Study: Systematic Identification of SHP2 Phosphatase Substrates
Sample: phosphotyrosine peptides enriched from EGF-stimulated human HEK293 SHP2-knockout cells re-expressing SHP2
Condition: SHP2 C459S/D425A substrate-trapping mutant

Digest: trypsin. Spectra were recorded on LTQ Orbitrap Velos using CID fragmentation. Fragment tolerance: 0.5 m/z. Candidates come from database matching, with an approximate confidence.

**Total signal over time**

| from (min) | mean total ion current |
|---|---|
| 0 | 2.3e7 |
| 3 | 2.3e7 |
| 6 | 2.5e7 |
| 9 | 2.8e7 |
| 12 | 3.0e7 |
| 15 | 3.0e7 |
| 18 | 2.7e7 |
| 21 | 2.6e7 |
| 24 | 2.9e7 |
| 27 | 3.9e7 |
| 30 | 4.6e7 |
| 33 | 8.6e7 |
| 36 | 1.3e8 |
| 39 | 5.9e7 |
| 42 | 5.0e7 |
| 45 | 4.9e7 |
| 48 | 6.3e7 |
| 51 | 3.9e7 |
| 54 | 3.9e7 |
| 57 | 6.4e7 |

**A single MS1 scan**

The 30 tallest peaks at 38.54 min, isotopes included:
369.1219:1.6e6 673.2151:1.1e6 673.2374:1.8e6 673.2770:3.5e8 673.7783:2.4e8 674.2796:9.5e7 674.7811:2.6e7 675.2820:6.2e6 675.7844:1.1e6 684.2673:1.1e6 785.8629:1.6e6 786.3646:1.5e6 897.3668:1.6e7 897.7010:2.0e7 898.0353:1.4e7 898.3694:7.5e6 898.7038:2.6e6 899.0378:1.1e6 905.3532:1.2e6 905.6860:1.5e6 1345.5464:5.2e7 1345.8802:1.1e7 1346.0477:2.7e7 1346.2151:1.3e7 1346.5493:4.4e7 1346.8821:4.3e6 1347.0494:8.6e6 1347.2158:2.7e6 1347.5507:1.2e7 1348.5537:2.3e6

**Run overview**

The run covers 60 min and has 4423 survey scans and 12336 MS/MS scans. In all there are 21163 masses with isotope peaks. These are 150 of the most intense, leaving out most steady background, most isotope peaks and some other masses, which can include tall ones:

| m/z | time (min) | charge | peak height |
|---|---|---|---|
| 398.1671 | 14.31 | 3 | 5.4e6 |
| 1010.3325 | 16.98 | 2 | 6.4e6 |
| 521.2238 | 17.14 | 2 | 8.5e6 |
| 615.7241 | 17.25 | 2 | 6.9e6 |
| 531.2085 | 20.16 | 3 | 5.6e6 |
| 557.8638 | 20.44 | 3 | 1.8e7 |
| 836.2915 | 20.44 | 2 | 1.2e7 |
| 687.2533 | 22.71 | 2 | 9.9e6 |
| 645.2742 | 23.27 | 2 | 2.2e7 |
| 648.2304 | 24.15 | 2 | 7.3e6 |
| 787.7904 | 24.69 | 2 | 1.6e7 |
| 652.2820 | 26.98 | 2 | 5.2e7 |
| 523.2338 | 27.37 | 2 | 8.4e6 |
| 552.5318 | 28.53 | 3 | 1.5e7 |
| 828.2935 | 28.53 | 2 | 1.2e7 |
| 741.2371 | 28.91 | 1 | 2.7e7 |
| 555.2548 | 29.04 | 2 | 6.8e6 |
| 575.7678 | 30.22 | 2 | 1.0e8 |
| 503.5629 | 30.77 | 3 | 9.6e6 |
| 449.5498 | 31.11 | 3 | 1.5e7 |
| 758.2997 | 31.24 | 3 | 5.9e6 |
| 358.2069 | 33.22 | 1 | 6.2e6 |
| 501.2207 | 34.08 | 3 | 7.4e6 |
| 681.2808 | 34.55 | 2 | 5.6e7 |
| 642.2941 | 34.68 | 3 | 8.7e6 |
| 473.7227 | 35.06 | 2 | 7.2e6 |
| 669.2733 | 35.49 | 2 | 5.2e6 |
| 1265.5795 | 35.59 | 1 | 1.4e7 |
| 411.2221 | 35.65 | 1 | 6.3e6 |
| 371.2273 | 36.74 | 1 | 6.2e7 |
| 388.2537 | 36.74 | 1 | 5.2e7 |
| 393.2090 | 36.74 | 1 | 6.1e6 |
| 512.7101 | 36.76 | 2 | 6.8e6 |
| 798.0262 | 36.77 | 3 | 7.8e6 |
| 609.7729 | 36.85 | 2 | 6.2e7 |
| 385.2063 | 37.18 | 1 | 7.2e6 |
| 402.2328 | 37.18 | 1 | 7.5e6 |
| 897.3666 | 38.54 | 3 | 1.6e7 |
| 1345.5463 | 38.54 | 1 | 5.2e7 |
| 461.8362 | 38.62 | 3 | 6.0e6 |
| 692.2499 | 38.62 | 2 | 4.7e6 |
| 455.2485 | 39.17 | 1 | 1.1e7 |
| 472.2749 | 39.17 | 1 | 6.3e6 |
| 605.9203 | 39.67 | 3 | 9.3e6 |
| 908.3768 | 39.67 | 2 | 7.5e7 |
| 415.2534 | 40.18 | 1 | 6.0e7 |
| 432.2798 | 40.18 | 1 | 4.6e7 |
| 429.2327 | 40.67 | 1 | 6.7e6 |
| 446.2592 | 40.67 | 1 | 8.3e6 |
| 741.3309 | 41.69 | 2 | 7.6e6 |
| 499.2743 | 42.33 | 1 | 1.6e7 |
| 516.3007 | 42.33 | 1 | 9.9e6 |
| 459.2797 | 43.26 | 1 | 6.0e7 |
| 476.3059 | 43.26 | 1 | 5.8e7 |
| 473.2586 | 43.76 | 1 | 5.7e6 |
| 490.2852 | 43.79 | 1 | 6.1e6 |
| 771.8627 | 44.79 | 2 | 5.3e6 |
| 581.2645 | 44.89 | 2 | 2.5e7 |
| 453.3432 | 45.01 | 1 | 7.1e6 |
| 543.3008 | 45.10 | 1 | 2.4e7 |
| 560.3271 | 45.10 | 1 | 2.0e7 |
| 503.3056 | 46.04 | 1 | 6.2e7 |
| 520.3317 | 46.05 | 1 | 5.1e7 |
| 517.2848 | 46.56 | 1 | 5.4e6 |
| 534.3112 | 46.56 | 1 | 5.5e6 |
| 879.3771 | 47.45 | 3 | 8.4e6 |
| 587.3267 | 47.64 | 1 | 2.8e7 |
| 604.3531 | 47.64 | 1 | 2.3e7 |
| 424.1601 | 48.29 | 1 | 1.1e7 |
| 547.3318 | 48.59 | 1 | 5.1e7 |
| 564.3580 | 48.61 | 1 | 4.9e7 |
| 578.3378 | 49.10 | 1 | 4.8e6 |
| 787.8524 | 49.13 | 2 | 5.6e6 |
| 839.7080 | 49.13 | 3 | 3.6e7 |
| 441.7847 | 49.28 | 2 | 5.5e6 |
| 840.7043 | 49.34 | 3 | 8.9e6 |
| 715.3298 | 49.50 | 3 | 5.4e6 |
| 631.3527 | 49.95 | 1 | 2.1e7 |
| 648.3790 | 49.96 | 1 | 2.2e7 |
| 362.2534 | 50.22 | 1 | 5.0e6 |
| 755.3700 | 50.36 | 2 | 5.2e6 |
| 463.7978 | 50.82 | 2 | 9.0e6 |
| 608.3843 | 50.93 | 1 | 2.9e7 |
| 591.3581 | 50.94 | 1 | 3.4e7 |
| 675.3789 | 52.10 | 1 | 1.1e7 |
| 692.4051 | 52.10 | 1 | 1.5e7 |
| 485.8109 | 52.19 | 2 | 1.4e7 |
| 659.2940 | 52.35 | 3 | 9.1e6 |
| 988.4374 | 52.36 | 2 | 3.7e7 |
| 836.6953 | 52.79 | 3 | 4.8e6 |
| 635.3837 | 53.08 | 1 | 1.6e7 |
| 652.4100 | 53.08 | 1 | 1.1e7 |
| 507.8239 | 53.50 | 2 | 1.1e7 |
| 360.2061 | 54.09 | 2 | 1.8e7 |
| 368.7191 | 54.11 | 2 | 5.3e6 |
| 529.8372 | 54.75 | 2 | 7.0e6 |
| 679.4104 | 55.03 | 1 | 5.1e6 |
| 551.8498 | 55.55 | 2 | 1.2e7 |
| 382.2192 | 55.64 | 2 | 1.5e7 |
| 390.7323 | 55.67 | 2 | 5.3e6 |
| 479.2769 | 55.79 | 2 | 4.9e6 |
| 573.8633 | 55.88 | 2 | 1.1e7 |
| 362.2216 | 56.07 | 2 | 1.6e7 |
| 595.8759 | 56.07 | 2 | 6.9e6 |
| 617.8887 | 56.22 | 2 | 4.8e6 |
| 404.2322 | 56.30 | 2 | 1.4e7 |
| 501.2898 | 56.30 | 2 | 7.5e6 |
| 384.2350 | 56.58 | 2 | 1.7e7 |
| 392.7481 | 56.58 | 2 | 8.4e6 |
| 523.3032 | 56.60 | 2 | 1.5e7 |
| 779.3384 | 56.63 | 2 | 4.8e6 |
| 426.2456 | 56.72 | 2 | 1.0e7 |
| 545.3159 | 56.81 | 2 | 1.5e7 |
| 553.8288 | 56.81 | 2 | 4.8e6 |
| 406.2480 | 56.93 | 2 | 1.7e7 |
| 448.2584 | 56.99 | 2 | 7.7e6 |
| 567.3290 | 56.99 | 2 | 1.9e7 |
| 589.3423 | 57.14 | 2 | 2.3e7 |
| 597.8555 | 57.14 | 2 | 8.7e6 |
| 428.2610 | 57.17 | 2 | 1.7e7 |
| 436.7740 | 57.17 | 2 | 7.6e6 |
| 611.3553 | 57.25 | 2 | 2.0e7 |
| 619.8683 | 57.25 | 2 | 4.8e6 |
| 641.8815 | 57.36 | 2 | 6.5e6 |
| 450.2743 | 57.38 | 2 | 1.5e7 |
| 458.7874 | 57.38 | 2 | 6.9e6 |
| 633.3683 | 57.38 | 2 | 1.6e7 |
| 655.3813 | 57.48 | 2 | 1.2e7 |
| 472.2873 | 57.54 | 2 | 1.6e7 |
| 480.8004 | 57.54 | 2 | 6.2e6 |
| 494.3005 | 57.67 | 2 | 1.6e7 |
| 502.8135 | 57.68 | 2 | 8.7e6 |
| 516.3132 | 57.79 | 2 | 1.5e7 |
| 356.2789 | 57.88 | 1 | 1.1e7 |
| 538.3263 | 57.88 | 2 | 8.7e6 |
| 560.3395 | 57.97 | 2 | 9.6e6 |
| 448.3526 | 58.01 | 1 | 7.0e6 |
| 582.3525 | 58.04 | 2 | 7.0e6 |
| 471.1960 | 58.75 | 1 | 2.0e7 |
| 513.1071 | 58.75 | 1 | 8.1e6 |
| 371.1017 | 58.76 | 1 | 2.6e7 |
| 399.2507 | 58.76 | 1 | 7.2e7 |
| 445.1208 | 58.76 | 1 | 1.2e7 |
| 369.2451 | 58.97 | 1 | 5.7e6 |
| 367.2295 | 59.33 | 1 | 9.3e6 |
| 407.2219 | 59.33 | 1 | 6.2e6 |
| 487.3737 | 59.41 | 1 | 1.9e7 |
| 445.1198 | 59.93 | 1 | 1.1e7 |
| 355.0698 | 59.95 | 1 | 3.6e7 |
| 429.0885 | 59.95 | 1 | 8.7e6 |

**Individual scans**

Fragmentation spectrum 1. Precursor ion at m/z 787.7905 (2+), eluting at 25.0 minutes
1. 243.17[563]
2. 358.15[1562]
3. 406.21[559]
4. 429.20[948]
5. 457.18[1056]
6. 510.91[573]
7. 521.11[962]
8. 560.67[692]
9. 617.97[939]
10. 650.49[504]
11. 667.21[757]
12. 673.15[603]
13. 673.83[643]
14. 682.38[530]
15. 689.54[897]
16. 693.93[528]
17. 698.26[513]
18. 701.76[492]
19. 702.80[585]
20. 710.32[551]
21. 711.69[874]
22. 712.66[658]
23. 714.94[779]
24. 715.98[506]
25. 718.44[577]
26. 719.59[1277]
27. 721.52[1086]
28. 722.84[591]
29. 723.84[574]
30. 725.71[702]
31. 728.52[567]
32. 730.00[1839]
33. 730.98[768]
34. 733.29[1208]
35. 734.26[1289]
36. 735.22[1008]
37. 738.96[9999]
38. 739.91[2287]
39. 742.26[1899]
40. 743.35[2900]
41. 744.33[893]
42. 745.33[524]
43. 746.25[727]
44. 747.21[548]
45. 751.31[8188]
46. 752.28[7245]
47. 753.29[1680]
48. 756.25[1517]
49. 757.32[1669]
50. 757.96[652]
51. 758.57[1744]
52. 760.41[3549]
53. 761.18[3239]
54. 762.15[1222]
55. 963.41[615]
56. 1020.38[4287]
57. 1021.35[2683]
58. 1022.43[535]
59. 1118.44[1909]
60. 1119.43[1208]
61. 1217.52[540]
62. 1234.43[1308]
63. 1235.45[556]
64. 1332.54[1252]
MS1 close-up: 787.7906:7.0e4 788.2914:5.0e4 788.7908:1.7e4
Best match: IEDVGS[+79.9663]DEEDDSGK
Estimated probability: 0.90
Alternative assignments: IEDVGSDEEDDS[+79.9663]GK (0.05)
These differ only in where the modification sits.
Assigned peaks for the leading candidate:
* 406.21 = y4
* 521.11 = y5 +D
* 650.49 = y6 +E
* 1118.44 = y10
* 1217.52 = y11 +V
* 1332.54 = y12 +D
* 243.17 = b2 +IE
* 358.15 = b3 +D
* 457.18 = b4 +V
* 963.41 = y9-H3PO4
* 1020.38 = y10-H3PO4
* 510.91 = y10-H3PO4++
* 1234.43 = y12-H3PO4
* 617.97 = y12-H3PO4++
* 682.38 = y13-H3PO4++
* 698.26 = b7-H3PO4
* 429.20 = a4
* 738.96 = precursor-H3PO4++
* 1021.35 = y10-H3PO4 M+1
* 1235.45 = y12-H3PO4 M+1

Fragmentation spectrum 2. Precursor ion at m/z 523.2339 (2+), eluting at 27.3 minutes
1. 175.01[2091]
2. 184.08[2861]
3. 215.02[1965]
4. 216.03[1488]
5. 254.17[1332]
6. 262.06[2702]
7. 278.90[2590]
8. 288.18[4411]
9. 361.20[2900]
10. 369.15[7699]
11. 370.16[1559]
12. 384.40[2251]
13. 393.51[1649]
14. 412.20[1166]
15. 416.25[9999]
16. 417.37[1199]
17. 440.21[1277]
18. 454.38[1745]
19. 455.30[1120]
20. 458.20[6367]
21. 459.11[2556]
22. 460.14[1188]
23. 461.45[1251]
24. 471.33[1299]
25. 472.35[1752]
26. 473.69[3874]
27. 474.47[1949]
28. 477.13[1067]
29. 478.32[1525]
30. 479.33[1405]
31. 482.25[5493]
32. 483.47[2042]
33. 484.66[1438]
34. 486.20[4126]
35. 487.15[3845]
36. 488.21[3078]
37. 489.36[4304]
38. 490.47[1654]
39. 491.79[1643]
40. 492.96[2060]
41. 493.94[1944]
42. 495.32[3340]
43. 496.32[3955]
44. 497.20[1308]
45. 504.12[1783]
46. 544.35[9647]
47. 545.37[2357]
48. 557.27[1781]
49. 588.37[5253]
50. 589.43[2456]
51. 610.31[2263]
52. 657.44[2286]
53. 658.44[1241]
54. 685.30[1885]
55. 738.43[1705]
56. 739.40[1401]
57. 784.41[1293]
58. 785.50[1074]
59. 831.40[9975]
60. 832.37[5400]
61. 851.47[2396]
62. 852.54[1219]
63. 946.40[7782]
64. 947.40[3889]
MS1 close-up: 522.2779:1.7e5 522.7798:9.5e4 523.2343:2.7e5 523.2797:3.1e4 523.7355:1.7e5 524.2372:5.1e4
Best match: VDY[+79.9663]VQVDK
Estimated probability: 0.99
Assigned peaks:
* 262.06 = y2 +DK
* 361.20 = y3 +V
* 489.36 = y4 +Q
* 588.37 = y5 +V
* 831.40 = y6 +Y[+79.9663]
* 416.25 = y6++
* 946.40 = y7 +D
* 473.69 = y7++
* 215.02 = b2 +VD
* 458.20 = b3 +Y[+79.9663]
* 557.27 = b4 +V
* 685.30 = b5 +Q
* 784.41 = b6 +V
* 471.33 = y4-H2O
* 440.21 = b3-H2O
* 459.11 = b3 M+1
* 490.47 = y4 M+1
* 589.43 = y5 M+1
* 832.37 = y6 M+1
* 947.40 = y7 M+1

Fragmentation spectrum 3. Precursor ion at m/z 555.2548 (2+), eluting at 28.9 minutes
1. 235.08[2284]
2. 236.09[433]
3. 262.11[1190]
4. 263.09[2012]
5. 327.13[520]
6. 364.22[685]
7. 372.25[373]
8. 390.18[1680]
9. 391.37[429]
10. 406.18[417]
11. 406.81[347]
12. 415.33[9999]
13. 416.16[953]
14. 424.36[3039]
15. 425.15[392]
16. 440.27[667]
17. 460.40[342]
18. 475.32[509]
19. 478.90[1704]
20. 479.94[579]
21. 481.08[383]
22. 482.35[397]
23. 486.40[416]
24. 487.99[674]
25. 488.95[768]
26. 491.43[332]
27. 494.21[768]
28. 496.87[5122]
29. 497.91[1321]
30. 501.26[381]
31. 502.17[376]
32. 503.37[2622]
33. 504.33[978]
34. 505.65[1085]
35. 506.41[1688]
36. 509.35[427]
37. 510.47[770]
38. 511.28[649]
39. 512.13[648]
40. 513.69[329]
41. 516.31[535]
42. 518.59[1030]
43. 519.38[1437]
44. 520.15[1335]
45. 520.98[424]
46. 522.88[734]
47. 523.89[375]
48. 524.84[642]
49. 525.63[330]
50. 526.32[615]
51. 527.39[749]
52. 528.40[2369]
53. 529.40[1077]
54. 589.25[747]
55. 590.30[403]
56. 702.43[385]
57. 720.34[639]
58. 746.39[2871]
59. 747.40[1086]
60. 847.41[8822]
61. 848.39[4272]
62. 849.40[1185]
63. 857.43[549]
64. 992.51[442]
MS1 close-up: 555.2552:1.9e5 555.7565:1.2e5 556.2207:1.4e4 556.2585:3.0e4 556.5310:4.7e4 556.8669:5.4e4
Best match: VYTY[+79.9663]IQSR
Estimated probability: 0.99
Assigned peaks:
* 262.11 = y2 +SR
* 390.18 = y3 +Q
* 503.37 = y4 +I
* 746.39 = y5 +Y[+79.9663]
* 847.41 = y6 +T
* 424.36 = y6++
* 505.65 = y7++ +Y
* 263.09 = b2 +VY
* 364.22 = b3 +T
* 720.34 = b5 +Y[+79.9663]I
* 372.25 = y3-H2O
* 415.33 = y6-H2O++
* 992.51 = y7-H2O
* 496.87 = y7-H2O++
* 589.25 = b4-H2O
* 702.43 = b5-H2O
* 235.08 = a2
* 391.37 = y3 M+1
* 504.33 = y4 M+1
* 747.40 = y5 M+1

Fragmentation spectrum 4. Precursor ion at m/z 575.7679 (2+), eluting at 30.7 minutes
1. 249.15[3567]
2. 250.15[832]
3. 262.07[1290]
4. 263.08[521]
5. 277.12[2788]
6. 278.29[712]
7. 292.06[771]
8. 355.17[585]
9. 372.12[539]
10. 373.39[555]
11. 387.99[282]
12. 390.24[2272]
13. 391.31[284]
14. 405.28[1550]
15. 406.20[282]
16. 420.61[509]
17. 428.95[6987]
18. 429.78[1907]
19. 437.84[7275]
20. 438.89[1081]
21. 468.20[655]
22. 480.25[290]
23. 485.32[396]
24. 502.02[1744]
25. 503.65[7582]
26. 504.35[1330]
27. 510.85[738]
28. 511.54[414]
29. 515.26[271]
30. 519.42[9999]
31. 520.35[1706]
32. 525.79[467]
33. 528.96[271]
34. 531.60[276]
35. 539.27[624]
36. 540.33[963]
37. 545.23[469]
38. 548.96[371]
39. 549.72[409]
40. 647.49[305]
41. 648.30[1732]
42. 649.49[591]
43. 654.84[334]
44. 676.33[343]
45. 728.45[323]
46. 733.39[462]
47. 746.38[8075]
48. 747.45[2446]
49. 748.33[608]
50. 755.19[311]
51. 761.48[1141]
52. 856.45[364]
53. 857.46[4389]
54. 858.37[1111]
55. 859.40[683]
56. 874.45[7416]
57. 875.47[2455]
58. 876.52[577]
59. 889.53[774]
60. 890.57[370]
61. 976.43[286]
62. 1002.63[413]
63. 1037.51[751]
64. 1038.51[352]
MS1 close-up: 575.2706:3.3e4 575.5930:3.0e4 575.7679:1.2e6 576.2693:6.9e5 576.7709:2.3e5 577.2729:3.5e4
Best match: IYQY[+79.9663]IQSR
Estimated probability: 0.99
Assigned peaks:
* 262.07 = y2 +SR
* 390.24 = y3 +Q
* 503.65 = y4 +I
* 746.38 = y5 +Y[+79.9663]
* 874.45 = y6 +Q
* 437.84 = y6++
* 1037.51 = y7 +Y
* 519.42 = y7++
* 277.12 = b2 +IY
* 405.28 = b3 +Q
* 648.30 = b4 +Y[+79.9663]
* 761.48 = b5 +I
* 889.53 = b6 +Q
* 976.43 = b7 +S
* 485.32 = y4-H2O
* 728.45 = y5-H2O
* 856.45 = y6-H2O
* 857.46 = y6-NH3
* 428.95 = y6-H2O++
* 249.15 = a2
* 391.31 = y3 M+1
* 406.20 = b3 M+1
* 649.49 = b4 M+1
* 747.45 = y5 M+1
* 858.37 = y6-NH3 M+1
* 875.47 = y6 M+1
* 890.57 = b6 M+1
* 1038.51 = y7 M+1

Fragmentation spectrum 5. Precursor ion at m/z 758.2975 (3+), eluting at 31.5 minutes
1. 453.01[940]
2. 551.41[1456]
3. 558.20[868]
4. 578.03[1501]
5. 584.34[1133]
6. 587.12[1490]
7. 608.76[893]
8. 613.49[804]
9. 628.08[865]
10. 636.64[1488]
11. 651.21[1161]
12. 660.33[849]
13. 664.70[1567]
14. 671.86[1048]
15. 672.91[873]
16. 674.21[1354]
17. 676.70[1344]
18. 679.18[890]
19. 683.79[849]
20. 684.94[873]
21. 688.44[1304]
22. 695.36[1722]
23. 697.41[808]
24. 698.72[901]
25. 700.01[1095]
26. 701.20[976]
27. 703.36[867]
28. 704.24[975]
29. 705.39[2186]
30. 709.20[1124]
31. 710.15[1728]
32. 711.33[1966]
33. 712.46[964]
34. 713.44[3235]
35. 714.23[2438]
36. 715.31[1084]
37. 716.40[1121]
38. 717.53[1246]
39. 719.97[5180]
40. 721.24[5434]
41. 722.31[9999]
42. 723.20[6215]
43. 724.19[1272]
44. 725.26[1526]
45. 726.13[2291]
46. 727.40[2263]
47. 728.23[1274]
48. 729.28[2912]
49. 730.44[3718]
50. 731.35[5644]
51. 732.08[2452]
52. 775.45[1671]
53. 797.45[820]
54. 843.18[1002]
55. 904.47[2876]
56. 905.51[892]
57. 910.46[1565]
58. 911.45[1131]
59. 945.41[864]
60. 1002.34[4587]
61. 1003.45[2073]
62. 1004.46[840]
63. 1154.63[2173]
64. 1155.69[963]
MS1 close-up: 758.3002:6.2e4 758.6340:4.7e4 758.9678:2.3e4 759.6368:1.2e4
Best match: ESEDKPEIEDVGS[+79.9663]DEEEEK
Estimated probability: 0.90
Assigned peaks:
* 945.41 = y7
* 1002.34 = y8 +G
* 551.41 = y9++ +V
* 608.76 = y10++ +D
* 910.46 = b8-H2O
* 911.45 = b8-H2O M+1
* 1003.45 = y8 M+1

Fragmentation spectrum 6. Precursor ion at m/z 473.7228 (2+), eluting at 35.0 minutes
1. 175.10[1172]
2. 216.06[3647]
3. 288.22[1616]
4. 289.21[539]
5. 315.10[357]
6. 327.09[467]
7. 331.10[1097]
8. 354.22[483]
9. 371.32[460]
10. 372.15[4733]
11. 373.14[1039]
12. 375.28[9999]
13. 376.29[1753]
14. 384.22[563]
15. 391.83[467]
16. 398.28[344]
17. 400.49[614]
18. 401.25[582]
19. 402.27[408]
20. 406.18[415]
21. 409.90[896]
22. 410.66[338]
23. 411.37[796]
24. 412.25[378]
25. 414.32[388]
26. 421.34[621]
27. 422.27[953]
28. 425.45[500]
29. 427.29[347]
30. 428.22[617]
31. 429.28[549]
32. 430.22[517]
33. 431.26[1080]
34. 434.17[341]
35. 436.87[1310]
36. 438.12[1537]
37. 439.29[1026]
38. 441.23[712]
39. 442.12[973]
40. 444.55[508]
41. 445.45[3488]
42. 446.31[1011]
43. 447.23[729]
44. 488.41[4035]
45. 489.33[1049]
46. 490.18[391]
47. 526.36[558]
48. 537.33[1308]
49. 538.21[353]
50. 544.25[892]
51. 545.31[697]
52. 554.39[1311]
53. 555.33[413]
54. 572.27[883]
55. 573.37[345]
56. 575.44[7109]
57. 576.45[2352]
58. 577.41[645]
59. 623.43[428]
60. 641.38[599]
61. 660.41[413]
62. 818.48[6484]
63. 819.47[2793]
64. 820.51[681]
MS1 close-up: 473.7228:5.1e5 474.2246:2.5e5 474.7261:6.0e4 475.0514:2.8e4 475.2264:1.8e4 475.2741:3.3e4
Best match: GAY[+79.9663]SLSIR
Estimated probability: 0.99
Assigned peaks:
* 175.10 = y1 +R
* 288.22 = y2 +I
* 375.28 = y3 +S
* 488.41 = y4 +L
* 575.44 = y5 +S
* 818.48 = y6 +Y[+79.9663]
* 409.90 = y6++
* 445.45 = y7++ +A
* 372.15 = b3 +GAY[+79.9663]
* 572.27 = b5 +SL
* 354.22 = b3-H2O
* 441.23 = b4-H2O
* 641.38 = b6-H2O
* 544.25 = a5
* 373.14 = b3 M+1
* 376.29 = y3 M+1
* 489.33 = y4 M+1
* 573.37 = b5 M+1
* 576.45 = y5 M+1
* 819.47 = y6 M+1

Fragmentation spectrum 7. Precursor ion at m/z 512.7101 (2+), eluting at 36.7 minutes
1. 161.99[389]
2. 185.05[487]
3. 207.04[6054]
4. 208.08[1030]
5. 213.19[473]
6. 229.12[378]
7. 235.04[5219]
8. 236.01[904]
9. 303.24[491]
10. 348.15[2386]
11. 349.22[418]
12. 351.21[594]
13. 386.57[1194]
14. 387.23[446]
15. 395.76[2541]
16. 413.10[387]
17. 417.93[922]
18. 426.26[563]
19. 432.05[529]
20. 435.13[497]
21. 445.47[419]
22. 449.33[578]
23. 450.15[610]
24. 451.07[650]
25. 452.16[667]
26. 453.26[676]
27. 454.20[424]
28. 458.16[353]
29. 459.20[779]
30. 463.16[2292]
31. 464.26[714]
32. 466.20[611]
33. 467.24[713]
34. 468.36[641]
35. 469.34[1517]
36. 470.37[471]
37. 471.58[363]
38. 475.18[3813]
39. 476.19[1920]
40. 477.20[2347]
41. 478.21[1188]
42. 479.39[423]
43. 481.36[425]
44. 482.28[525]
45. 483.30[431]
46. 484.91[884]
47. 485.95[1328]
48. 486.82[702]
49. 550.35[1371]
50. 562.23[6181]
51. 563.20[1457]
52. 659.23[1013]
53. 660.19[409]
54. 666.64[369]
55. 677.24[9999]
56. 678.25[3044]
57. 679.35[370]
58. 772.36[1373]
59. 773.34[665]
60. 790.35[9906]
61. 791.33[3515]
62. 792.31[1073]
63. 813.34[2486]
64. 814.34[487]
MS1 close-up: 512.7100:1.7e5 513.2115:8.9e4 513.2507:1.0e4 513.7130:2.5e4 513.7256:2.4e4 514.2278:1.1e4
Best match: SFLDSGY[+79.9663]R
Estimated probability: 0.99
Assigned peaks:
* 475.18 = y3 +GY[+79.9663]R
* 562.23 = y4 +S
* 677.24 = y5 +D
* 790.35 = y6 +L
* 395.76 = y6++
* 469.34 = y7++ +F
* 235.04 = b2 +SF
* 348.15 = b3 +L
* 463.16 = b4 +D
* 550.35 = b5 +S
* 458.16 = y3-NH3
* 659.23 = y5-H2O
* 772.36 = y6-H2O
* 207.04 = a2
* 464.26 = b4 M+1
* 563.20 = y4 M+1
* 678.25 = y5 M+1
* 791.33 = y6 M+1

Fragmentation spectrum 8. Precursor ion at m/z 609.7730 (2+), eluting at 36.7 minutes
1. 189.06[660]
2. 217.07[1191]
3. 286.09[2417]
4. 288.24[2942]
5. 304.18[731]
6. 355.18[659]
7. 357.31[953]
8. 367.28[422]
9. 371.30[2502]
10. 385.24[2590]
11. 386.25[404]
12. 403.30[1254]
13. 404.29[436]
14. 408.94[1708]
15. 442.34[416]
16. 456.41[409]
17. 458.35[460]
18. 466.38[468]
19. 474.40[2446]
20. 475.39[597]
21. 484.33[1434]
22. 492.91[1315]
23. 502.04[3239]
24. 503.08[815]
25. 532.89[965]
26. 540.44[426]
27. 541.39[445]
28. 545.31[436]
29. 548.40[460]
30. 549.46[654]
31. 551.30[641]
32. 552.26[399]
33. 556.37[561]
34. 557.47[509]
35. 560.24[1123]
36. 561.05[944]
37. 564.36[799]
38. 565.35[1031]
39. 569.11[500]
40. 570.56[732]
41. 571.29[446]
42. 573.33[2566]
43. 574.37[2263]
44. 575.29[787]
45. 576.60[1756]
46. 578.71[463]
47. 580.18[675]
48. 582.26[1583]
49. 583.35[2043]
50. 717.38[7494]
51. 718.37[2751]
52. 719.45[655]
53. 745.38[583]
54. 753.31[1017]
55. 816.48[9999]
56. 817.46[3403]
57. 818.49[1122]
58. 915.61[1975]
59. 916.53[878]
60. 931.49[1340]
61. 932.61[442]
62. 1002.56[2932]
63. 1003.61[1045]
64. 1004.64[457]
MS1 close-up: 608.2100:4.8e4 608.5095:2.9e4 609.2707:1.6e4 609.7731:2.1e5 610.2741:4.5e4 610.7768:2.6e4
Best match: SESVVY[+79.9663]ADIR
Estimated probability: 0.99
Assigned peaks:
* 288.24 = y2 +IR
* 474.40 = y4 +AD
* 717.38 = y5 +Y[+79.9663]
* 816.48 = y6 +V
* 408.94 = y6++
* 915.61 = y7 +V
* 458.35 = y7++
* 1002.56 = y8 +S
* 502.04 = y8++
* 217.07 = b2 +SE
* 304.18 = b3 +S
* 745.38 = b6 +VVY[+79.9663]
* 931.49 = b8 +AD
* 456.41 = y4-H2O
* 385.24 = b4-H2O
* 484.33 = b5-H2O
* 403.30 = b4 or y3
* 475.39 = y4 M+1
* 718.37 = y5 M+1
* 817.46 = y6 M+1
* 916.53 = y7 M+1
* 932.61 = b8 M+1
* 1003.61 = y8 M+1

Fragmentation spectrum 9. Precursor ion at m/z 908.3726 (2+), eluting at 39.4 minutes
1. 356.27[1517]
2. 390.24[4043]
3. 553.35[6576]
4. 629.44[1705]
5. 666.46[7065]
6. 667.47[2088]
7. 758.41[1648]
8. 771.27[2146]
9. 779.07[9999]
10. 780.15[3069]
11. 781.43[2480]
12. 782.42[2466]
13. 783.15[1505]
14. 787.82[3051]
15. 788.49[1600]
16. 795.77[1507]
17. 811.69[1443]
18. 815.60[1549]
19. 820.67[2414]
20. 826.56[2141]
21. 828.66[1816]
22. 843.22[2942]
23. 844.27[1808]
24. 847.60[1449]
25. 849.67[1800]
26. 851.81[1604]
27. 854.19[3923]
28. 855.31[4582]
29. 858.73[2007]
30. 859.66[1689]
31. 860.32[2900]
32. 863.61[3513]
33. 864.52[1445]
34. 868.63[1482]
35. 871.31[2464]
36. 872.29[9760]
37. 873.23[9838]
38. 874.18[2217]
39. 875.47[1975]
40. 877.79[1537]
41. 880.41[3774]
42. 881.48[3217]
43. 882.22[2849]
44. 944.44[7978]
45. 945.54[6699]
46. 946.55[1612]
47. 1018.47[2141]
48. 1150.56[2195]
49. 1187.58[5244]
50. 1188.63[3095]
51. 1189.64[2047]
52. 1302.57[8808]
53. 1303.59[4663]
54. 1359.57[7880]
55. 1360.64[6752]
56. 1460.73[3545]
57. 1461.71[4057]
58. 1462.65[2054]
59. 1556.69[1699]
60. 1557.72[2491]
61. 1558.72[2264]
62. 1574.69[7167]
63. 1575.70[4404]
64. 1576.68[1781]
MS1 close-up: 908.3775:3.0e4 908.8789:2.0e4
Best match: IQNTGDY[+79.9663]YDLYGGEK
Estimated probability: 0.99
Assigned peaks:
* 390.24 = y4
* 553.35 = y5 +Y
* 666.46 = y6 +L
* 781.43 = y7 +D
* 944.44 = y8 +Y
* 1187.58 = y9 +Y[+79.9663]
* 1302.57 = y10 +D
* 1359.57 = y11 +G
* 1460.73 = y12 +T
* 1574.69 = y13 +N
* 787.82 = y13++
* 851.81 = y14++ +Q
* 356.27 = b3 +IQN
* 629.44 = b6 +TGD
* 872.29 = b7 +Y[+79.9663]
* 1150.56 = b9 +YD
* 1556.69 = y13-H2O
* 1557.72 = y13-NH3
* 1018.47 = b8-NH3
* 667.47 = y6 M+1
* 1188.63 = y9 M+1
* 1303.59 = y10 M+1
* 1360.64 = y11 M+1
* 1558.72 = y13-NH3 M+1
* 1575.70 = y13 M+1

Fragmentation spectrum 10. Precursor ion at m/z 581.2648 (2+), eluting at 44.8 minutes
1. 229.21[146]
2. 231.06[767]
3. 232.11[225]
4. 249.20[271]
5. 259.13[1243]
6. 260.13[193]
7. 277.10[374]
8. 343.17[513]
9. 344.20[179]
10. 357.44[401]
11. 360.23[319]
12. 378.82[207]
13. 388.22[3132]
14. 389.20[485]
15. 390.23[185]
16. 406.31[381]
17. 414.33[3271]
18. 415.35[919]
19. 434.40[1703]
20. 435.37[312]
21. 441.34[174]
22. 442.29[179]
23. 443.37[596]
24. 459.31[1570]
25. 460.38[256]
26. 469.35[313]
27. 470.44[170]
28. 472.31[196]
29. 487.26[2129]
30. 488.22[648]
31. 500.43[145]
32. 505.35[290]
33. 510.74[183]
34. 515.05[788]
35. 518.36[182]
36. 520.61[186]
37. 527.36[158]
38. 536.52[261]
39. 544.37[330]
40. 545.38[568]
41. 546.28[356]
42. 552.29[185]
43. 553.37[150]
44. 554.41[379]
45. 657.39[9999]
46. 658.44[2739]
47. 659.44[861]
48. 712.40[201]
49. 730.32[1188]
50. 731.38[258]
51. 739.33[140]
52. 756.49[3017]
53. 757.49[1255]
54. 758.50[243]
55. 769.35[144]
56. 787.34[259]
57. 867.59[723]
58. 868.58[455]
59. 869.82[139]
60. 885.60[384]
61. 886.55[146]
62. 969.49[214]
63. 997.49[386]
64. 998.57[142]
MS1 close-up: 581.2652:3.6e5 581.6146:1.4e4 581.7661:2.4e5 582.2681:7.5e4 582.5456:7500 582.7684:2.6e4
Best match: EFEVY[+79.9663]GPIK
Estimated probability: 0.99
Assigned peaks:
* 357.44 = y3 +PIK
* 414.33 = y4 +G
* 657.39 = y5 +Y[+79.9663]
* 756.49 = y6 +V
* 378.82 = y6++
* 885.60 = y7 +E
* 443.37 = y7++
* 277.10 = b2 +EF
* 406.31 = b3 +E
* 505.35 = b4 +V
* 867.59 = y7-H2O
* 434.40 = y7-H2O++
* 259.13 = b2-H2O
* 388.22 = b3-H2O
* 487.26 = b4-H2O
* 730.32 = b5-H2O
* 787.34 = b6-H2O
* 997.49 = b8-H2O
* 249.20 = a2
* 415.35 = y4 M+1
* 488.22 = b4-H2O M+1
* 658.44 = y5 M+1
* 731.38 = b5-H2O M+1
* 757.49 = y6 M+1
* 886.55 = y7 M+1
* 998.57 = b8-H2O M+1

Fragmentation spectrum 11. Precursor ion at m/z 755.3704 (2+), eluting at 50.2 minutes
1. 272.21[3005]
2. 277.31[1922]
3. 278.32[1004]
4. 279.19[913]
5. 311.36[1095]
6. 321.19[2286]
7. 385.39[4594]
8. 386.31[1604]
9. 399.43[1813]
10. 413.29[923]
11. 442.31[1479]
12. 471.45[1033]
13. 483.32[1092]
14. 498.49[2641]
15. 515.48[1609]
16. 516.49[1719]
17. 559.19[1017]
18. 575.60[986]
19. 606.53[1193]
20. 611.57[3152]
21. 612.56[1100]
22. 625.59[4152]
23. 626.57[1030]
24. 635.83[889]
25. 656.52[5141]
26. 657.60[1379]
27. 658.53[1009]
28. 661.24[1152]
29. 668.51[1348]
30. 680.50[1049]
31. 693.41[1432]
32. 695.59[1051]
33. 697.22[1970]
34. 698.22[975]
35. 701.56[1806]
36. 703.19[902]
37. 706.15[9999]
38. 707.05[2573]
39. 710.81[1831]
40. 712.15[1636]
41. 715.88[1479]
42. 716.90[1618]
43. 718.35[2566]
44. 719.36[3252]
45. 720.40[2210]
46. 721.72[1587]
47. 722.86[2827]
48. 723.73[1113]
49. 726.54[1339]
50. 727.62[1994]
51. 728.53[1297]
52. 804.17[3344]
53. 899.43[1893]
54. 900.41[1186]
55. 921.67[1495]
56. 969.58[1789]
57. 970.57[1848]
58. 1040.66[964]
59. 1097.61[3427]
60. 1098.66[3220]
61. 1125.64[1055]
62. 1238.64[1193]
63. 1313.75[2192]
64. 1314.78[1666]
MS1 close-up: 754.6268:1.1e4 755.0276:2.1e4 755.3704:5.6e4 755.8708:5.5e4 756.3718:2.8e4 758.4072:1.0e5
Best match: VPSEGAY[+79.9663]DIILPR
Estimated probability: 0.99
Assigned peaks:
* 272.21 = y2 +PR
* 385.39 = y3 +L
* 498.49 = y4 +I
* 611.57 = y5 +I
* 726.54 = y6 +D
* 969.58 = y7 +Y[+79.9663]
* 1040.66 = y8 +A
* 1097.61 = y9 +G
* 1313.75 = y11 +SE
* 706.15 = y12++ +P
* 413.29 = b4
* 899.43 = b8
* 1125.64 = b10 +II
* 1238.64 = b11 +L
* 442.31 = a5
* 386.31 = y3 M+1
* 612.56 = y5 M+1
* 900.41 = b8 M+1
* 1314.78 = y11 M+1

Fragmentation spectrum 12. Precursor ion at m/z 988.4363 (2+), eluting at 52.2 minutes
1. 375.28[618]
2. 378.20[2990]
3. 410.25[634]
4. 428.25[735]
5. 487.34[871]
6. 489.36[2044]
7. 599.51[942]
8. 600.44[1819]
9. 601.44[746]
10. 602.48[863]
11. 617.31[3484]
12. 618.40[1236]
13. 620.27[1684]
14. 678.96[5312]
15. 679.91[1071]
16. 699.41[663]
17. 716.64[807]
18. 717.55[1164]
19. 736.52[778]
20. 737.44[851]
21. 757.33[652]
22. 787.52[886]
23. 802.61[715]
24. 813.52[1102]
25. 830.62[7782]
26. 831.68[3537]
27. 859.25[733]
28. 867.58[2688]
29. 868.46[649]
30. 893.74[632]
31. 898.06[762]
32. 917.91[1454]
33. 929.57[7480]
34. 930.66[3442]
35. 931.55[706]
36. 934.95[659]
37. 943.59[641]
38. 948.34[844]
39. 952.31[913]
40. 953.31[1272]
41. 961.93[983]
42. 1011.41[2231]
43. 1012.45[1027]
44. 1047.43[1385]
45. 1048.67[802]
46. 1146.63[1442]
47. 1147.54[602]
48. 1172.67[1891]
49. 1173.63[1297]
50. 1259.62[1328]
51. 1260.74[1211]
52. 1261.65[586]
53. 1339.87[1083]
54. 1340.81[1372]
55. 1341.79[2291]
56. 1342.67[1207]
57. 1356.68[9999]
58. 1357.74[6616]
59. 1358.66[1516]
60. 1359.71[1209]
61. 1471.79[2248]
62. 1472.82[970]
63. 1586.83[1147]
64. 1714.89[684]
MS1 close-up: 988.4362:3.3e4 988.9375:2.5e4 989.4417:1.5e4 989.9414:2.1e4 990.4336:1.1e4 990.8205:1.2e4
Best match: ELFDDPSY[+79.9663]VNVQNLDK
Estimated probability: 0.98
Assigned peaks:
* 375.28 = y3 +LDK
* 489.36 = y4 +N
* 617.31 = y5 +Q
* 716.64 = y6 +V
* 830.62 = y7 +N
* 929.57 = y8 +V
* 1172.67 = y9 +Y[+79.9663]
* 1259.62 = y10 +S
* 1356.68 = y11 +P
* 678.96 = y11++
* 1471.79 = y12 +D
* 736.52 = y12++
* 1586.83 = y13 +D
* 867.58 = y14++ +F
* 620.27 = b5
* 717.55 = b6 +P
* 1047.43 = b8 +SY[+79.9663]
* 1146.63 = b9 +V
* 1714.89 = b14
* 599.51 = y5-H2O
* 600.44 = y5-NH3
* 813.52 = y7-NH3
* 487.34 = b4-H2O
* 602.48 = b5-H2O
* 601.44 = y5-NH3 M+1
* 618.40 = y5 M+1
* 831.68 = y7 M+1
* 930.66 = y8 M+1
* 1147.54 = b9 M+1
* 1173.63 = y9 M+1
* 1260.74 = y10 M+1
* 1357.74 = y11 M+1
* 1472.82 = y12 M+1

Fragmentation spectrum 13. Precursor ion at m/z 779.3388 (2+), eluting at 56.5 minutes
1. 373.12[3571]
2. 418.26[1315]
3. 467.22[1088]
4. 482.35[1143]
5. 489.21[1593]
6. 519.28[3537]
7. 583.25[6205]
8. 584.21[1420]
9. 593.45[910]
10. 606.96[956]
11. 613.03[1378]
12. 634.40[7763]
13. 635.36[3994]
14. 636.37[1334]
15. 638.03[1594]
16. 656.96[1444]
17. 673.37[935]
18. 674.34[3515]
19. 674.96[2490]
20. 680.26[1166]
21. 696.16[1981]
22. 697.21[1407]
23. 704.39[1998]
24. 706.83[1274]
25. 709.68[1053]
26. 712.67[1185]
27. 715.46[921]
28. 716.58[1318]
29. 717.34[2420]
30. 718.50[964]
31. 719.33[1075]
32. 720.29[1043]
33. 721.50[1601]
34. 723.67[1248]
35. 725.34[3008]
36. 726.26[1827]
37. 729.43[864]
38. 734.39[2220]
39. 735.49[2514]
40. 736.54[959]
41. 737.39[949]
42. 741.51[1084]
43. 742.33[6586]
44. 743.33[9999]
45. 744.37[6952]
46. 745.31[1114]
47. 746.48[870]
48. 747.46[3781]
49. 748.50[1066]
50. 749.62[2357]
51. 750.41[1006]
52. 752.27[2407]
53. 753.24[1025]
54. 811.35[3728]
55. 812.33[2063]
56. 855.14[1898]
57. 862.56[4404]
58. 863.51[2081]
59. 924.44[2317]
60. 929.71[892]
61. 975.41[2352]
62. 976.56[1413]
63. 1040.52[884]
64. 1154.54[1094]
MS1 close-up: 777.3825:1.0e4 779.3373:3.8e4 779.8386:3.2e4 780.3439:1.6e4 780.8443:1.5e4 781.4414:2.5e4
Best match: [-17.0265]-QVEY[+79.9663]LDLDLDSGK
Estimated probability: 0.99
Assigned peaks:
* 519.28 = y5
* 634.40 = y6 +D
* 747.46 = y7 +L
* 862.56 = y8 +D
* 674.34 = y11++ +EY[+79.9663]L
* 583.25 = b4
* 811.35 = b6 +LD
* 924.44 = b7 +L
* 729.43 = y7-H2O
* 584.21 = b4 M+1
* 635.36 = y6 M+1
* 748.50 = y7 M+1
* 812.33 = b6 M+1
* 863.51 = y8 M+1

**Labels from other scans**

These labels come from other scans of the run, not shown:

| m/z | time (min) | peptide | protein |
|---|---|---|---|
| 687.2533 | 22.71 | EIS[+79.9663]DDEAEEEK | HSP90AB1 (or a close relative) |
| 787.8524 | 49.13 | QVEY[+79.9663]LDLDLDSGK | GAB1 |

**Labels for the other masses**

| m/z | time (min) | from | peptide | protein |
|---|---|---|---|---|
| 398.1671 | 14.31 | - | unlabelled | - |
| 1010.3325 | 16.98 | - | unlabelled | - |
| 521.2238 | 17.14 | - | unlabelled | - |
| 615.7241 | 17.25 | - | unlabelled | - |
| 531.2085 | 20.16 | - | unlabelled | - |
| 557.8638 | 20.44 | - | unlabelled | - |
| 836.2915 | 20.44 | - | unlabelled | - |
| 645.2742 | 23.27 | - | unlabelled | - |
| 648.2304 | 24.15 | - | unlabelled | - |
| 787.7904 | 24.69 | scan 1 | IEDVGS[+79.9663]DEEDDSGK (site uncertain) | HSP90AB1 (or a close relative) |
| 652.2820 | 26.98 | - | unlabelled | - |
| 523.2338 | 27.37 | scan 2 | VDY[+79.9663]VQVDK | GAB2 |
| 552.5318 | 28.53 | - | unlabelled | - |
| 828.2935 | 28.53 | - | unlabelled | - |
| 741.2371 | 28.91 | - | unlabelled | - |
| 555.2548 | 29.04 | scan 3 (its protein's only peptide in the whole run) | VYTY[+79.9663]IQSR | DYRK2 (or a close relative) (rests on one peptide) |
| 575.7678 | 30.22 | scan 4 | IYQY[+79.9663]IQSR | DYRK1A (or a close relative) |
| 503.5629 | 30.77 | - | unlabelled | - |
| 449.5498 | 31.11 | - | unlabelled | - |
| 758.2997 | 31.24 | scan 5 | ESEDKPEIEDVGS[+79.9663]DEEEEK | HSP90AA1 |
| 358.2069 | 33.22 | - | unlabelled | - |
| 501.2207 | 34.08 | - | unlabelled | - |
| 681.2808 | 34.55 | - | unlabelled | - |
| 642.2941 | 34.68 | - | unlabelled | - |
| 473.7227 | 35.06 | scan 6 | GAY[+79.9663]SLSIR | FYN (or a close relative) |
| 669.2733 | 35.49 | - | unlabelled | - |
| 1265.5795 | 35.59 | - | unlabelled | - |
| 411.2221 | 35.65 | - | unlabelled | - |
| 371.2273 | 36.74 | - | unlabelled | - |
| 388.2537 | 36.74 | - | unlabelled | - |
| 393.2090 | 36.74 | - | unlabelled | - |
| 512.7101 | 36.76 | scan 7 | SFLDSGY[+79.9663]R | VCL |
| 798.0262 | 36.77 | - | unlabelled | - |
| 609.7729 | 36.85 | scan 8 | SESVVY[+79.9663]ADIR | MPZL1 |
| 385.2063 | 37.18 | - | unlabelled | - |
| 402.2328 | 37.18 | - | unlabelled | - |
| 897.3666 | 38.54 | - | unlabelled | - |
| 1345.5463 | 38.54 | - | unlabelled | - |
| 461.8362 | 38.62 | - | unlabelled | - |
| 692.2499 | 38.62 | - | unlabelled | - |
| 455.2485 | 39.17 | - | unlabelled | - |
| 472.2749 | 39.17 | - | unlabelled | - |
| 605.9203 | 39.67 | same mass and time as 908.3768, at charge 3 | IQNTGDY[+79.9663]YDLYGGEK | PTPN11 |
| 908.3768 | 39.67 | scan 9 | IQNTGDY[+79.9663]YDLYGGEK | PTPN11 |
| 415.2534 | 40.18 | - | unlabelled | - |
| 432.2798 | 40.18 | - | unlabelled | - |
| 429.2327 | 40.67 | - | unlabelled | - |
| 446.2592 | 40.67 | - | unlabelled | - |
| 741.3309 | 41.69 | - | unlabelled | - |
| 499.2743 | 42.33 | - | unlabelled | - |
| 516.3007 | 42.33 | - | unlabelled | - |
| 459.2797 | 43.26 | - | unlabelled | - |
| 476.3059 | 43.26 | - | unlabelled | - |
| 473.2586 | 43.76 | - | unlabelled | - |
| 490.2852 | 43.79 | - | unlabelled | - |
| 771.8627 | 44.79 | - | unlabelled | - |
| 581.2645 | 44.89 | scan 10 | EFEVY[+79.9663]GPIK | SNRNP70 |
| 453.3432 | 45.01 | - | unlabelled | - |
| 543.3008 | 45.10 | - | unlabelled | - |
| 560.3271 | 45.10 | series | probably a PEG-type polymer or detergent, in a series with steps of C2H4O | - |
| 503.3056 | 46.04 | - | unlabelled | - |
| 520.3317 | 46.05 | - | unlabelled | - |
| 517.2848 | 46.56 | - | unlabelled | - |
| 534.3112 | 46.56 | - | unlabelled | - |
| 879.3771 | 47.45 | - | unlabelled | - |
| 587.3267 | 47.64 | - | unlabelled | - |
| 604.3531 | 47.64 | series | probably a PEG-type polymer or detergent, in a series with steps of C2H4O | - |
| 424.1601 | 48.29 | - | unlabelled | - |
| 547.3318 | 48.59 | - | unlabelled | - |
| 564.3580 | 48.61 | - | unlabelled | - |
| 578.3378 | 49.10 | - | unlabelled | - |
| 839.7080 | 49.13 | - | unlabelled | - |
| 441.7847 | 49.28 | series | probably a PEG-type polymer or detergent, in a series with steps of C2H4O | - |
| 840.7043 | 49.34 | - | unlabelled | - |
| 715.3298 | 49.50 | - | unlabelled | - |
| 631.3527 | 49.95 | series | probably a PEG-type polymer or detergent, in a series with steps of C2H4O | - |
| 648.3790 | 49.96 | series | probably a PEG-type polymer or detergent, in a series with steps of C2H4O | - |
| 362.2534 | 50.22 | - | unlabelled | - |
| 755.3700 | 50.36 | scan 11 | VPSEGAY[+79.9663]DIILPR | GPRC5C |
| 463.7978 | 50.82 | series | probably a PEG-type polymer or detergent, in a series with steps of C2H4O | - |
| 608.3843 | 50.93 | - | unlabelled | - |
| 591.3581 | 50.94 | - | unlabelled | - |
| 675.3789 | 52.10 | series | probably a PEG-type polymer or detergent, in a series with steps of C2H4O | - |
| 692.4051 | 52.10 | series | probably a PEG-type polymer or detergent, in a series with steps of C2H4O | - |
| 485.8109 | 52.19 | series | probably a PEG-type polymer or detergent, in a series with steps of C2H4O | - |
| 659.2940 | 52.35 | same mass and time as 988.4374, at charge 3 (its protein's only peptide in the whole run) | ELFDDPSY[+79.9663]VNVQNLDK | SHC1 (rests on one peptide) |
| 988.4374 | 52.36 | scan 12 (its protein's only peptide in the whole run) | ELFDDPSY[+79.9663]VNVQNLDK | SHC1 (rests on one peptide) |
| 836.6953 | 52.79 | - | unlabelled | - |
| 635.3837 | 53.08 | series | probably a PEG-type polymer or detergent, in a series with steps of C2H4O | - |
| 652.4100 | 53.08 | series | probably a PEG-type polymer or detergent, in a series with steps of C2H4O | - |
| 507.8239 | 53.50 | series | probably a PEG-type polymer or detergent, in a series with steps of C2H4O | - |
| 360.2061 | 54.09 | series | probably a PEG-type polymer or detergent, in a series with steps of C2H4O | - |
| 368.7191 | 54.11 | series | probably a PEG-type polymer or detergent, in a series with steps of C2H4O | - |
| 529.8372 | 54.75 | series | probably a PEG-type polymer or detergent, in a series with steps of C2H4O | - |
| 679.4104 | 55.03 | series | probably a PEG-type polymer or detergent, in a series with steps of C2H4O | - |
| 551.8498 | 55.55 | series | probably a PEG-type polymer or detergent, in a series with steps of C2H4O | - |
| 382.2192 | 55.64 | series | probably a PEG-type polymer or detergent, in a series with steps of C2H4O | - |
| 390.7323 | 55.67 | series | probably a PEG-type polymer or detergent, in a series with steps of C2H4O | - |
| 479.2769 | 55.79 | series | probably a PEG-type polymer or detergent, in a series with steps of C2H4O | - |
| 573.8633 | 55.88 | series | probably a PEG-type polymer or detergent, in a series with steps of C2H4O | - |
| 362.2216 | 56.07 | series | probably a PEG-type polymer or detergent, in a series with steps of C2H4O | - |
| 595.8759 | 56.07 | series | probably a PEG-type polymer or detergent, in a series with steps of C2H4O | - |
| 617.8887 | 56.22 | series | probably a PEG-type polymer or detergent, in a series with steps of C2H4O | - |
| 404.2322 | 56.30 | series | probably a PEG-type polymer or detergent, in a series with steps of C2H4O | - |
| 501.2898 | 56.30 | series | probably a PEG-type polymer or detergent, in a series with steps of C2H4O | - |
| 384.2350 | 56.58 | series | probably a PEG-type polymer or detergent, in a series with steps of C2H4O | - |
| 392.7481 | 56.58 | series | probably a PEG-type polymer or detergent, in a series with steps of C2H4O | - |
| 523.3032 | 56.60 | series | probably a PEG-type polymer or detergent, in a series with steps of C2H4O | - |
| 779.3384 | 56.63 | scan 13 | [-17.0265]-QVEY[+79.9663]LDLDLDSGK | GAB1 |
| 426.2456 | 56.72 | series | probably a PEG-type polymer or detergent, in a series with steps of C2H4O | - |
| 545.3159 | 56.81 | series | probably a PEG-type polymer or detergent, in a series with steps of C2H4O | - |
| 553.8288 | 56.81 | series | probably a PEG-type polymer or detergent, in a series with steps of C2H4O | - |
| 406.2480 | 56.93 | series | probably a PEG-type polymer or detergent, in a series with steps of C2H4O | - |
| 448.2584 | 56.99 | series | probably a PEG-type polymer or detergent, in a series with steps of C2H4O | - |
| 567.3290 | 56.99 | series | probably a PEG-type polymer or detergent, in a series with steps of C2H4O | - |
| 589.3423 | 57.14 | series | probably a PEG-type polymer or detergent, in a series with steps of C2H4O | - |
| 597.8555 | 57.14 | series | probably a PEG-type polymer or detergent, in a series with steps of C2H4O | - |
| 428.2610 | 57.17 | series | probably a PEG-type polymer or detergent, in a series with steps of C2H4O | - |
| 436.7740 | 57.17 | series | probably a PEG-type polymer or detergent, in a series with steps of C2H4O | - |
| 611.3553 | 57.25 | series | probably a PEG-type polymer or detergent, in a series with steps of C2H4O | - |
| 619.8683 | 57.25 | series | probably a PEG-type polymer or detergent, in a series with steps of C2H4O | - |
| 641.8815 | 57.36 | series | probably a PEG-type polymer or detergent, in a series with steps of C2H4O | - |
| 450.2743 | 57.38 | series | probably a PEG-type polymer or detergent, in a series with steps of C2H4O | - |
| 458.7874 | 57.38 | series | probably a PEG-type polymer or detergent, in a series with steps of C2H4O | - |
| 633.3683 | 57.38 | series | probably a PEG-type polymer or detergent, in a series with steps of C2H4O | - |
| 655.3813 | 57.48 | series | probably a PEG-type polymer or detergent, in a series with steps of C2H4O | - |
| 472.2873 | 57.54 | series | probably a PEG-type polymer or detergent, in a series with steps of C2H4O | - |
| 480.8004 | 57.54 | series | probably a PEG-type polymer or detergent, in a series with steps of C2H4O | - |
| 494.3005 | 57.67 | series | probably a PEG-type polymer or detergent, in a series with steps of C2H4O | - |
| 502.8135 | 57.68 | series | probably a PEG-type polymer or detergent, in a series with steps of C2H4O | - |
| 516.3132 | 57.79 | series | probably a PEG-type polymer or detergent, in a series with steps of C2H4O | - |
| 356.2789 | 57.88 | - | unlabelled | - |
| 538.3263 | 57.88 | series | probably a PEG-type polymer or detergent, in a series with steps of C2H4O | - |
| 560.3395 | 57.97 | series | probably a PEG-type polymer or detergent, in a series with steps of C2H4O | - |
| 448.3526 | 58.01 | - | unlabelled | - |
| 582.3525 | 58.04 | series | probably a PEG-type polymer or detergent, in a series with steps of C2H4O | - |
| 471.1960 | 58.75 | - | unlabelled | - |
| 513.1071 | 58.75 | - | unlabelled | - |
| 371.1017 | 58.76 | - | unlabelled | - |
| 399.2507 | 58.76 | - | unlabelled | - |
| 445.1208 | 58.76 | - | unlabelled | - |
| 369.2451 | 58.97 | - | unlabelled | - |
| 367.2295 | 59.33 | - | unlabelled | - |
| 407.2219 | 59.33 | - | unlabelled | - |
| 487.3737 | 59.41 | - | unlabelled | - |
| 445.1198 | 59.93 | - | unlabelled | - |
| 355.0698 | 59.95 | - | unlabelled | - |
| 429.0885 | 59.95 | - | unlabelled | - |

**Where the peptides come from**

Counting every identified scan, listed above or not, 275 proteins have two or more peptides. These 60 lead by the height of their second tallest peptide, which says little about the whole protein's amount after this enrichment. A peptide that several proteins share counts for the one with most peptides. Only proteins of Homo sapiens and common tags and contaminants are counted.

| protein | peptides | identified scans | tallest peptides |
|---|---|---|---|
| Myelin protein zero-like protein 1 (MPZL1, O95297) | 3 | 10 | 6.2e7 1.9e7 0 |
| Heat shock protein HSP 90-beta (HSP90AB1, P08238) (or a close relative) | 5 | 8 | 1.6e7 9.9e6 1.1e6 |
| Tyrosine-protein kinase Fyn (FYN, P06241) | 6 | 11 | 7.2e6 3.6e6 6.5e5 |
| GRB2-associated-binding protein 1 (GAB1, Q13480) | 7 | 11 | 5.6e6 3.5e6 3.9e5 |
| Tyrosine-protein phosphatase non-receptor type substrate 1 (SIRPA, P78324) | 4 | 6 | 3.9e6 3.2e6 8.1e5 |
| Heat shock protein HSP 90-alpha (HSP90AA1, P07900) | 2 | 2 | 5.9e6 3.0e6 |
| Histone H4 (H4C1, P62805) | 4 | 9 | 3.6e6 2.8e6 6.7e5 |
| Ephrin type-A receptor 2 (EPHA2, P29317) | 4 | 7 | 3.4e6 2.4e6 1.5e6 |
| Albumin (ALB, P02768) | 7 | 9 | 1.9e6 1.7e6 1.1e5 |
| Receptor tyrosine-protein kinase erbB-2 (ERBB2, P04626) | 2 | 3 | 4.2e6 1.7e6 |
| Bcl-2-associated transcription factor 1 (BCLAF1, Q9NYF8) | 3 | 5 | 1.9e6 1.2e6 8.9e4 |
| Tyrosine-protein phosphatase non-receptor type 11 (PTPN11, Q06124) | 2 | 10 | 7.5e7 9.3e5 |
| Phosphoprotein associated with glycosphingolipid-enriched microdomains 1 (PAG1, Q9NWQ8) | 8 | 15 | 9.2e5 9.1e5 8.5e5 |
| Actin, cytoplasmic 2 (ACTG1, P63261) (or a close relative) | 9 | 16 | 9.1e5 8.8e5 5.3e5 |
| Tyrosine-protein kinase Lyn (LYN, P07948) | 8 | 10 | 3.7e6 8.6e5 6.1e5 |
| DNA topoisomerase 2-alpha (TOP2A, P11388) | 6 | 6 | 1.2e6 8.2e5 2.2e5 |
| Protein phosphatase Slingshot homolog 2 (SSH2, Q76I76) | 2 | 6 | 8.1e5 7.5e5 |
| Calnexin (CANX, P27824) | 6 | 8 | 9.4e5 6.7e5 3.8e5 |
| Annexin A2 (ANXA2, P07355) | 5 | 7 | 8.7e6 6.1e5 5.5e5 |
| Zinc finger Ran-binding domain-containing protein 2 (ZRANB2, O95218) | 2 | 2 | 8.1e5 6.1e5 |
| Pleckstrin homology domain-containing family A member 7 (PLEKHA7, Q6IQ23) | 3 | 3 | 9.8e5 5.9e5 0 |
| Serine/arginine repetitive matrix protein 1 (SRRM1, Q8IYB3) | 5 | 8 | 7.3e5 5.8e5 5.8e5 |
| Putative ribosomal protein uL10-like (RPLP0P6, Q8NHW5) (or a close relative) | 2 | 3 | 1.0e6 5.3e5 |
| Thyroid hormone receptor-associated protein 3 (THRAP3, Q9Y2W1) | 5 | 6 | 7.2e5 5.2e5 4.5e5 |
| Src substrate cortactin (CTTN, Q14247) | 5 | 11 | 1.1e6 5.1e5 1.5e5 |
| GRB2-associated-binding protein 2 (GAB2, Q9UQC2) | 5 | 5 | 8.4e6 4.9e5 1.8e5 |
| Vimentin (VIM, P08670) | 5 | 7 | 6.4e5 4.6e5 1.1e5 |
| Nucleophosmin (NPM1, P06748) | 5 | 7 | 5.2e5 4.6e5 1.1e5 |
| Endoplasmin (HSP90B1, P14625) | 5 | 6 | 9.6e5 4.6e5 1.5e5 |
| Elongation factor 1-alpha 1 (EEF1A1, P68104) (or a close relative) | 5 | 5 | 5.4e5 4.5e5 1.4e5 |
| Histone H2B type 3-B (H2BC26, Q8N257) | 4 | 5 | 1.2e6 4.1e5 3.6e4 |
| Nucleolar RNA helicase 2 (DDX21, Q9NR30) | 3 | 3 | 5.0e5 4.1e5 6.1e4 |
| Ephrin type-B receptor 4 (EPHB4, P54760) | 3 | 5 | 1.4e6 4.0e5 2.8e5 |
| Transcription intermediary factor 1-beta (TRIM28, Q13263) | 8 | 8 | 3.9e6 3.7e5 1.2e5 |
| Activated CDC42 kinase 1 (TNK2, Q07912) | 2 | 2 | 3.4e5 3.4e5 |
| Eukaryotic translation initiation factor 5B (EIF5B, O60841) | 4 | 6 | 8.6e5 3.3e5 1.7e5 |
| Histone H1.4 (H1-4, P10412) | 4 | 5 | 5.2e5 3.2e5 2.8e5 |
| Nuclear ubiquitous casein and cyclin-dependent kinase substrate 1 (NUCKS1, Q9H1E3) | 4 | 5 | 5.5e5 3.2e5 1.1e5 |
| Fibroblast growth factor receptor substrate 2 (FRS2, Q8WU20) | 2 | 3 | 3.4e5 3.2e5 |
| Catenin alpha-1 (CTNNA1, P35221) | 2 | 2 | 6.3e5 2.9e5 |
| Syndecan-4 (SDC4, P31431) | 2 | 2 | 3.1e5 2.9e5 |
| Epidermal growth factor receptor (EGFR, P00533) | 5 | 7 | 3.7e6 2.8e5 1.5e5 |
| Kin of IRRE-like protein 1 (KIRREL1, Q96J84) | 5 | 6 | 6.3e5 2.7e5 7.4e4 |
| Splicing factor 3A subunit 1 (SF3A1, Q15459) | 4 | 10 | 2.7e5 2.6e5 9.0e4 |
| Heterogeneous nuclear ribonucleoproteins C1/C2 (HNRNPC, P07910) | 4 | 9 | 1.4e6 2.6e5 1.2e5 |
| RNA-binding motif protein, X chromosome (RBMX, P38159) | 5 | 6 | 3.6e5 2.6e5 1.7e5 |
| PC4 and SFRS1-interacting protein (PSIP1, O75475) | 2 | 4 | 3.7e5 2.5e5 |
| 1-phosphatidylinositol 4,5-bisphosphate phosphodiesterase gamma-1 (PLCG1, P19174) | 4 | 6 | 2.9e5 2.4e5 6.5e4 |
| ATP-binding cassette sub-family F member 1 (ABCF1, Q8NE71) | 3 | 3 | 4.5e5 2.3e5 3.5e4 |
| SH2 domain-containing adapter protein B (SHB, Q15464) | 3 | 4 | 2.5e6 2.2e5 6.9e4 |
| L-lactate dehydrogenase A chain (LDHA, P00338) | 2 | 2 | 4.6e5 2.2e5 |
| Insulin receptor substrate 2 (IRS2, Q9Y4H2) | 7 | 22 | 2.2e5 2.1e5 1.2e5 |
| Keratin, type II cytoskeletal 8 (KRT8, P05787) | 3 | 4 | 5.4e5 2.0e5 1.6e5 |
| Y-box-binding protein 1 (YBX1, P67809) | 3 | 4 | 2.6e5 2.0e5 0 |
| Tubulin beta chain (TUBB, P07437) | 2 | 3 | 6.0e5 2.0e5 |
| ATP-dependent RNA helicase DDX3X (DDX3X, O00571) | 3 | 3 | 3.2e5 1.9e5 1.0e5 |
| Caveolin-1 (CAV1, Q03135) | 2 | 3 | 1.9e5 1.9e5 |
| Vinculin (VCL, P18206) | 2 | 3 | 6.8e6 1.9e5 |
| Protein IWS1 homolog (IWS1, Q96ST2) | 2 | 2 | 3.9e5 1.9e5 |
| Tyrosine-protein kinase Lck (LCK, P06239) | 2 | 2 | 4.3e6 1.9e5 |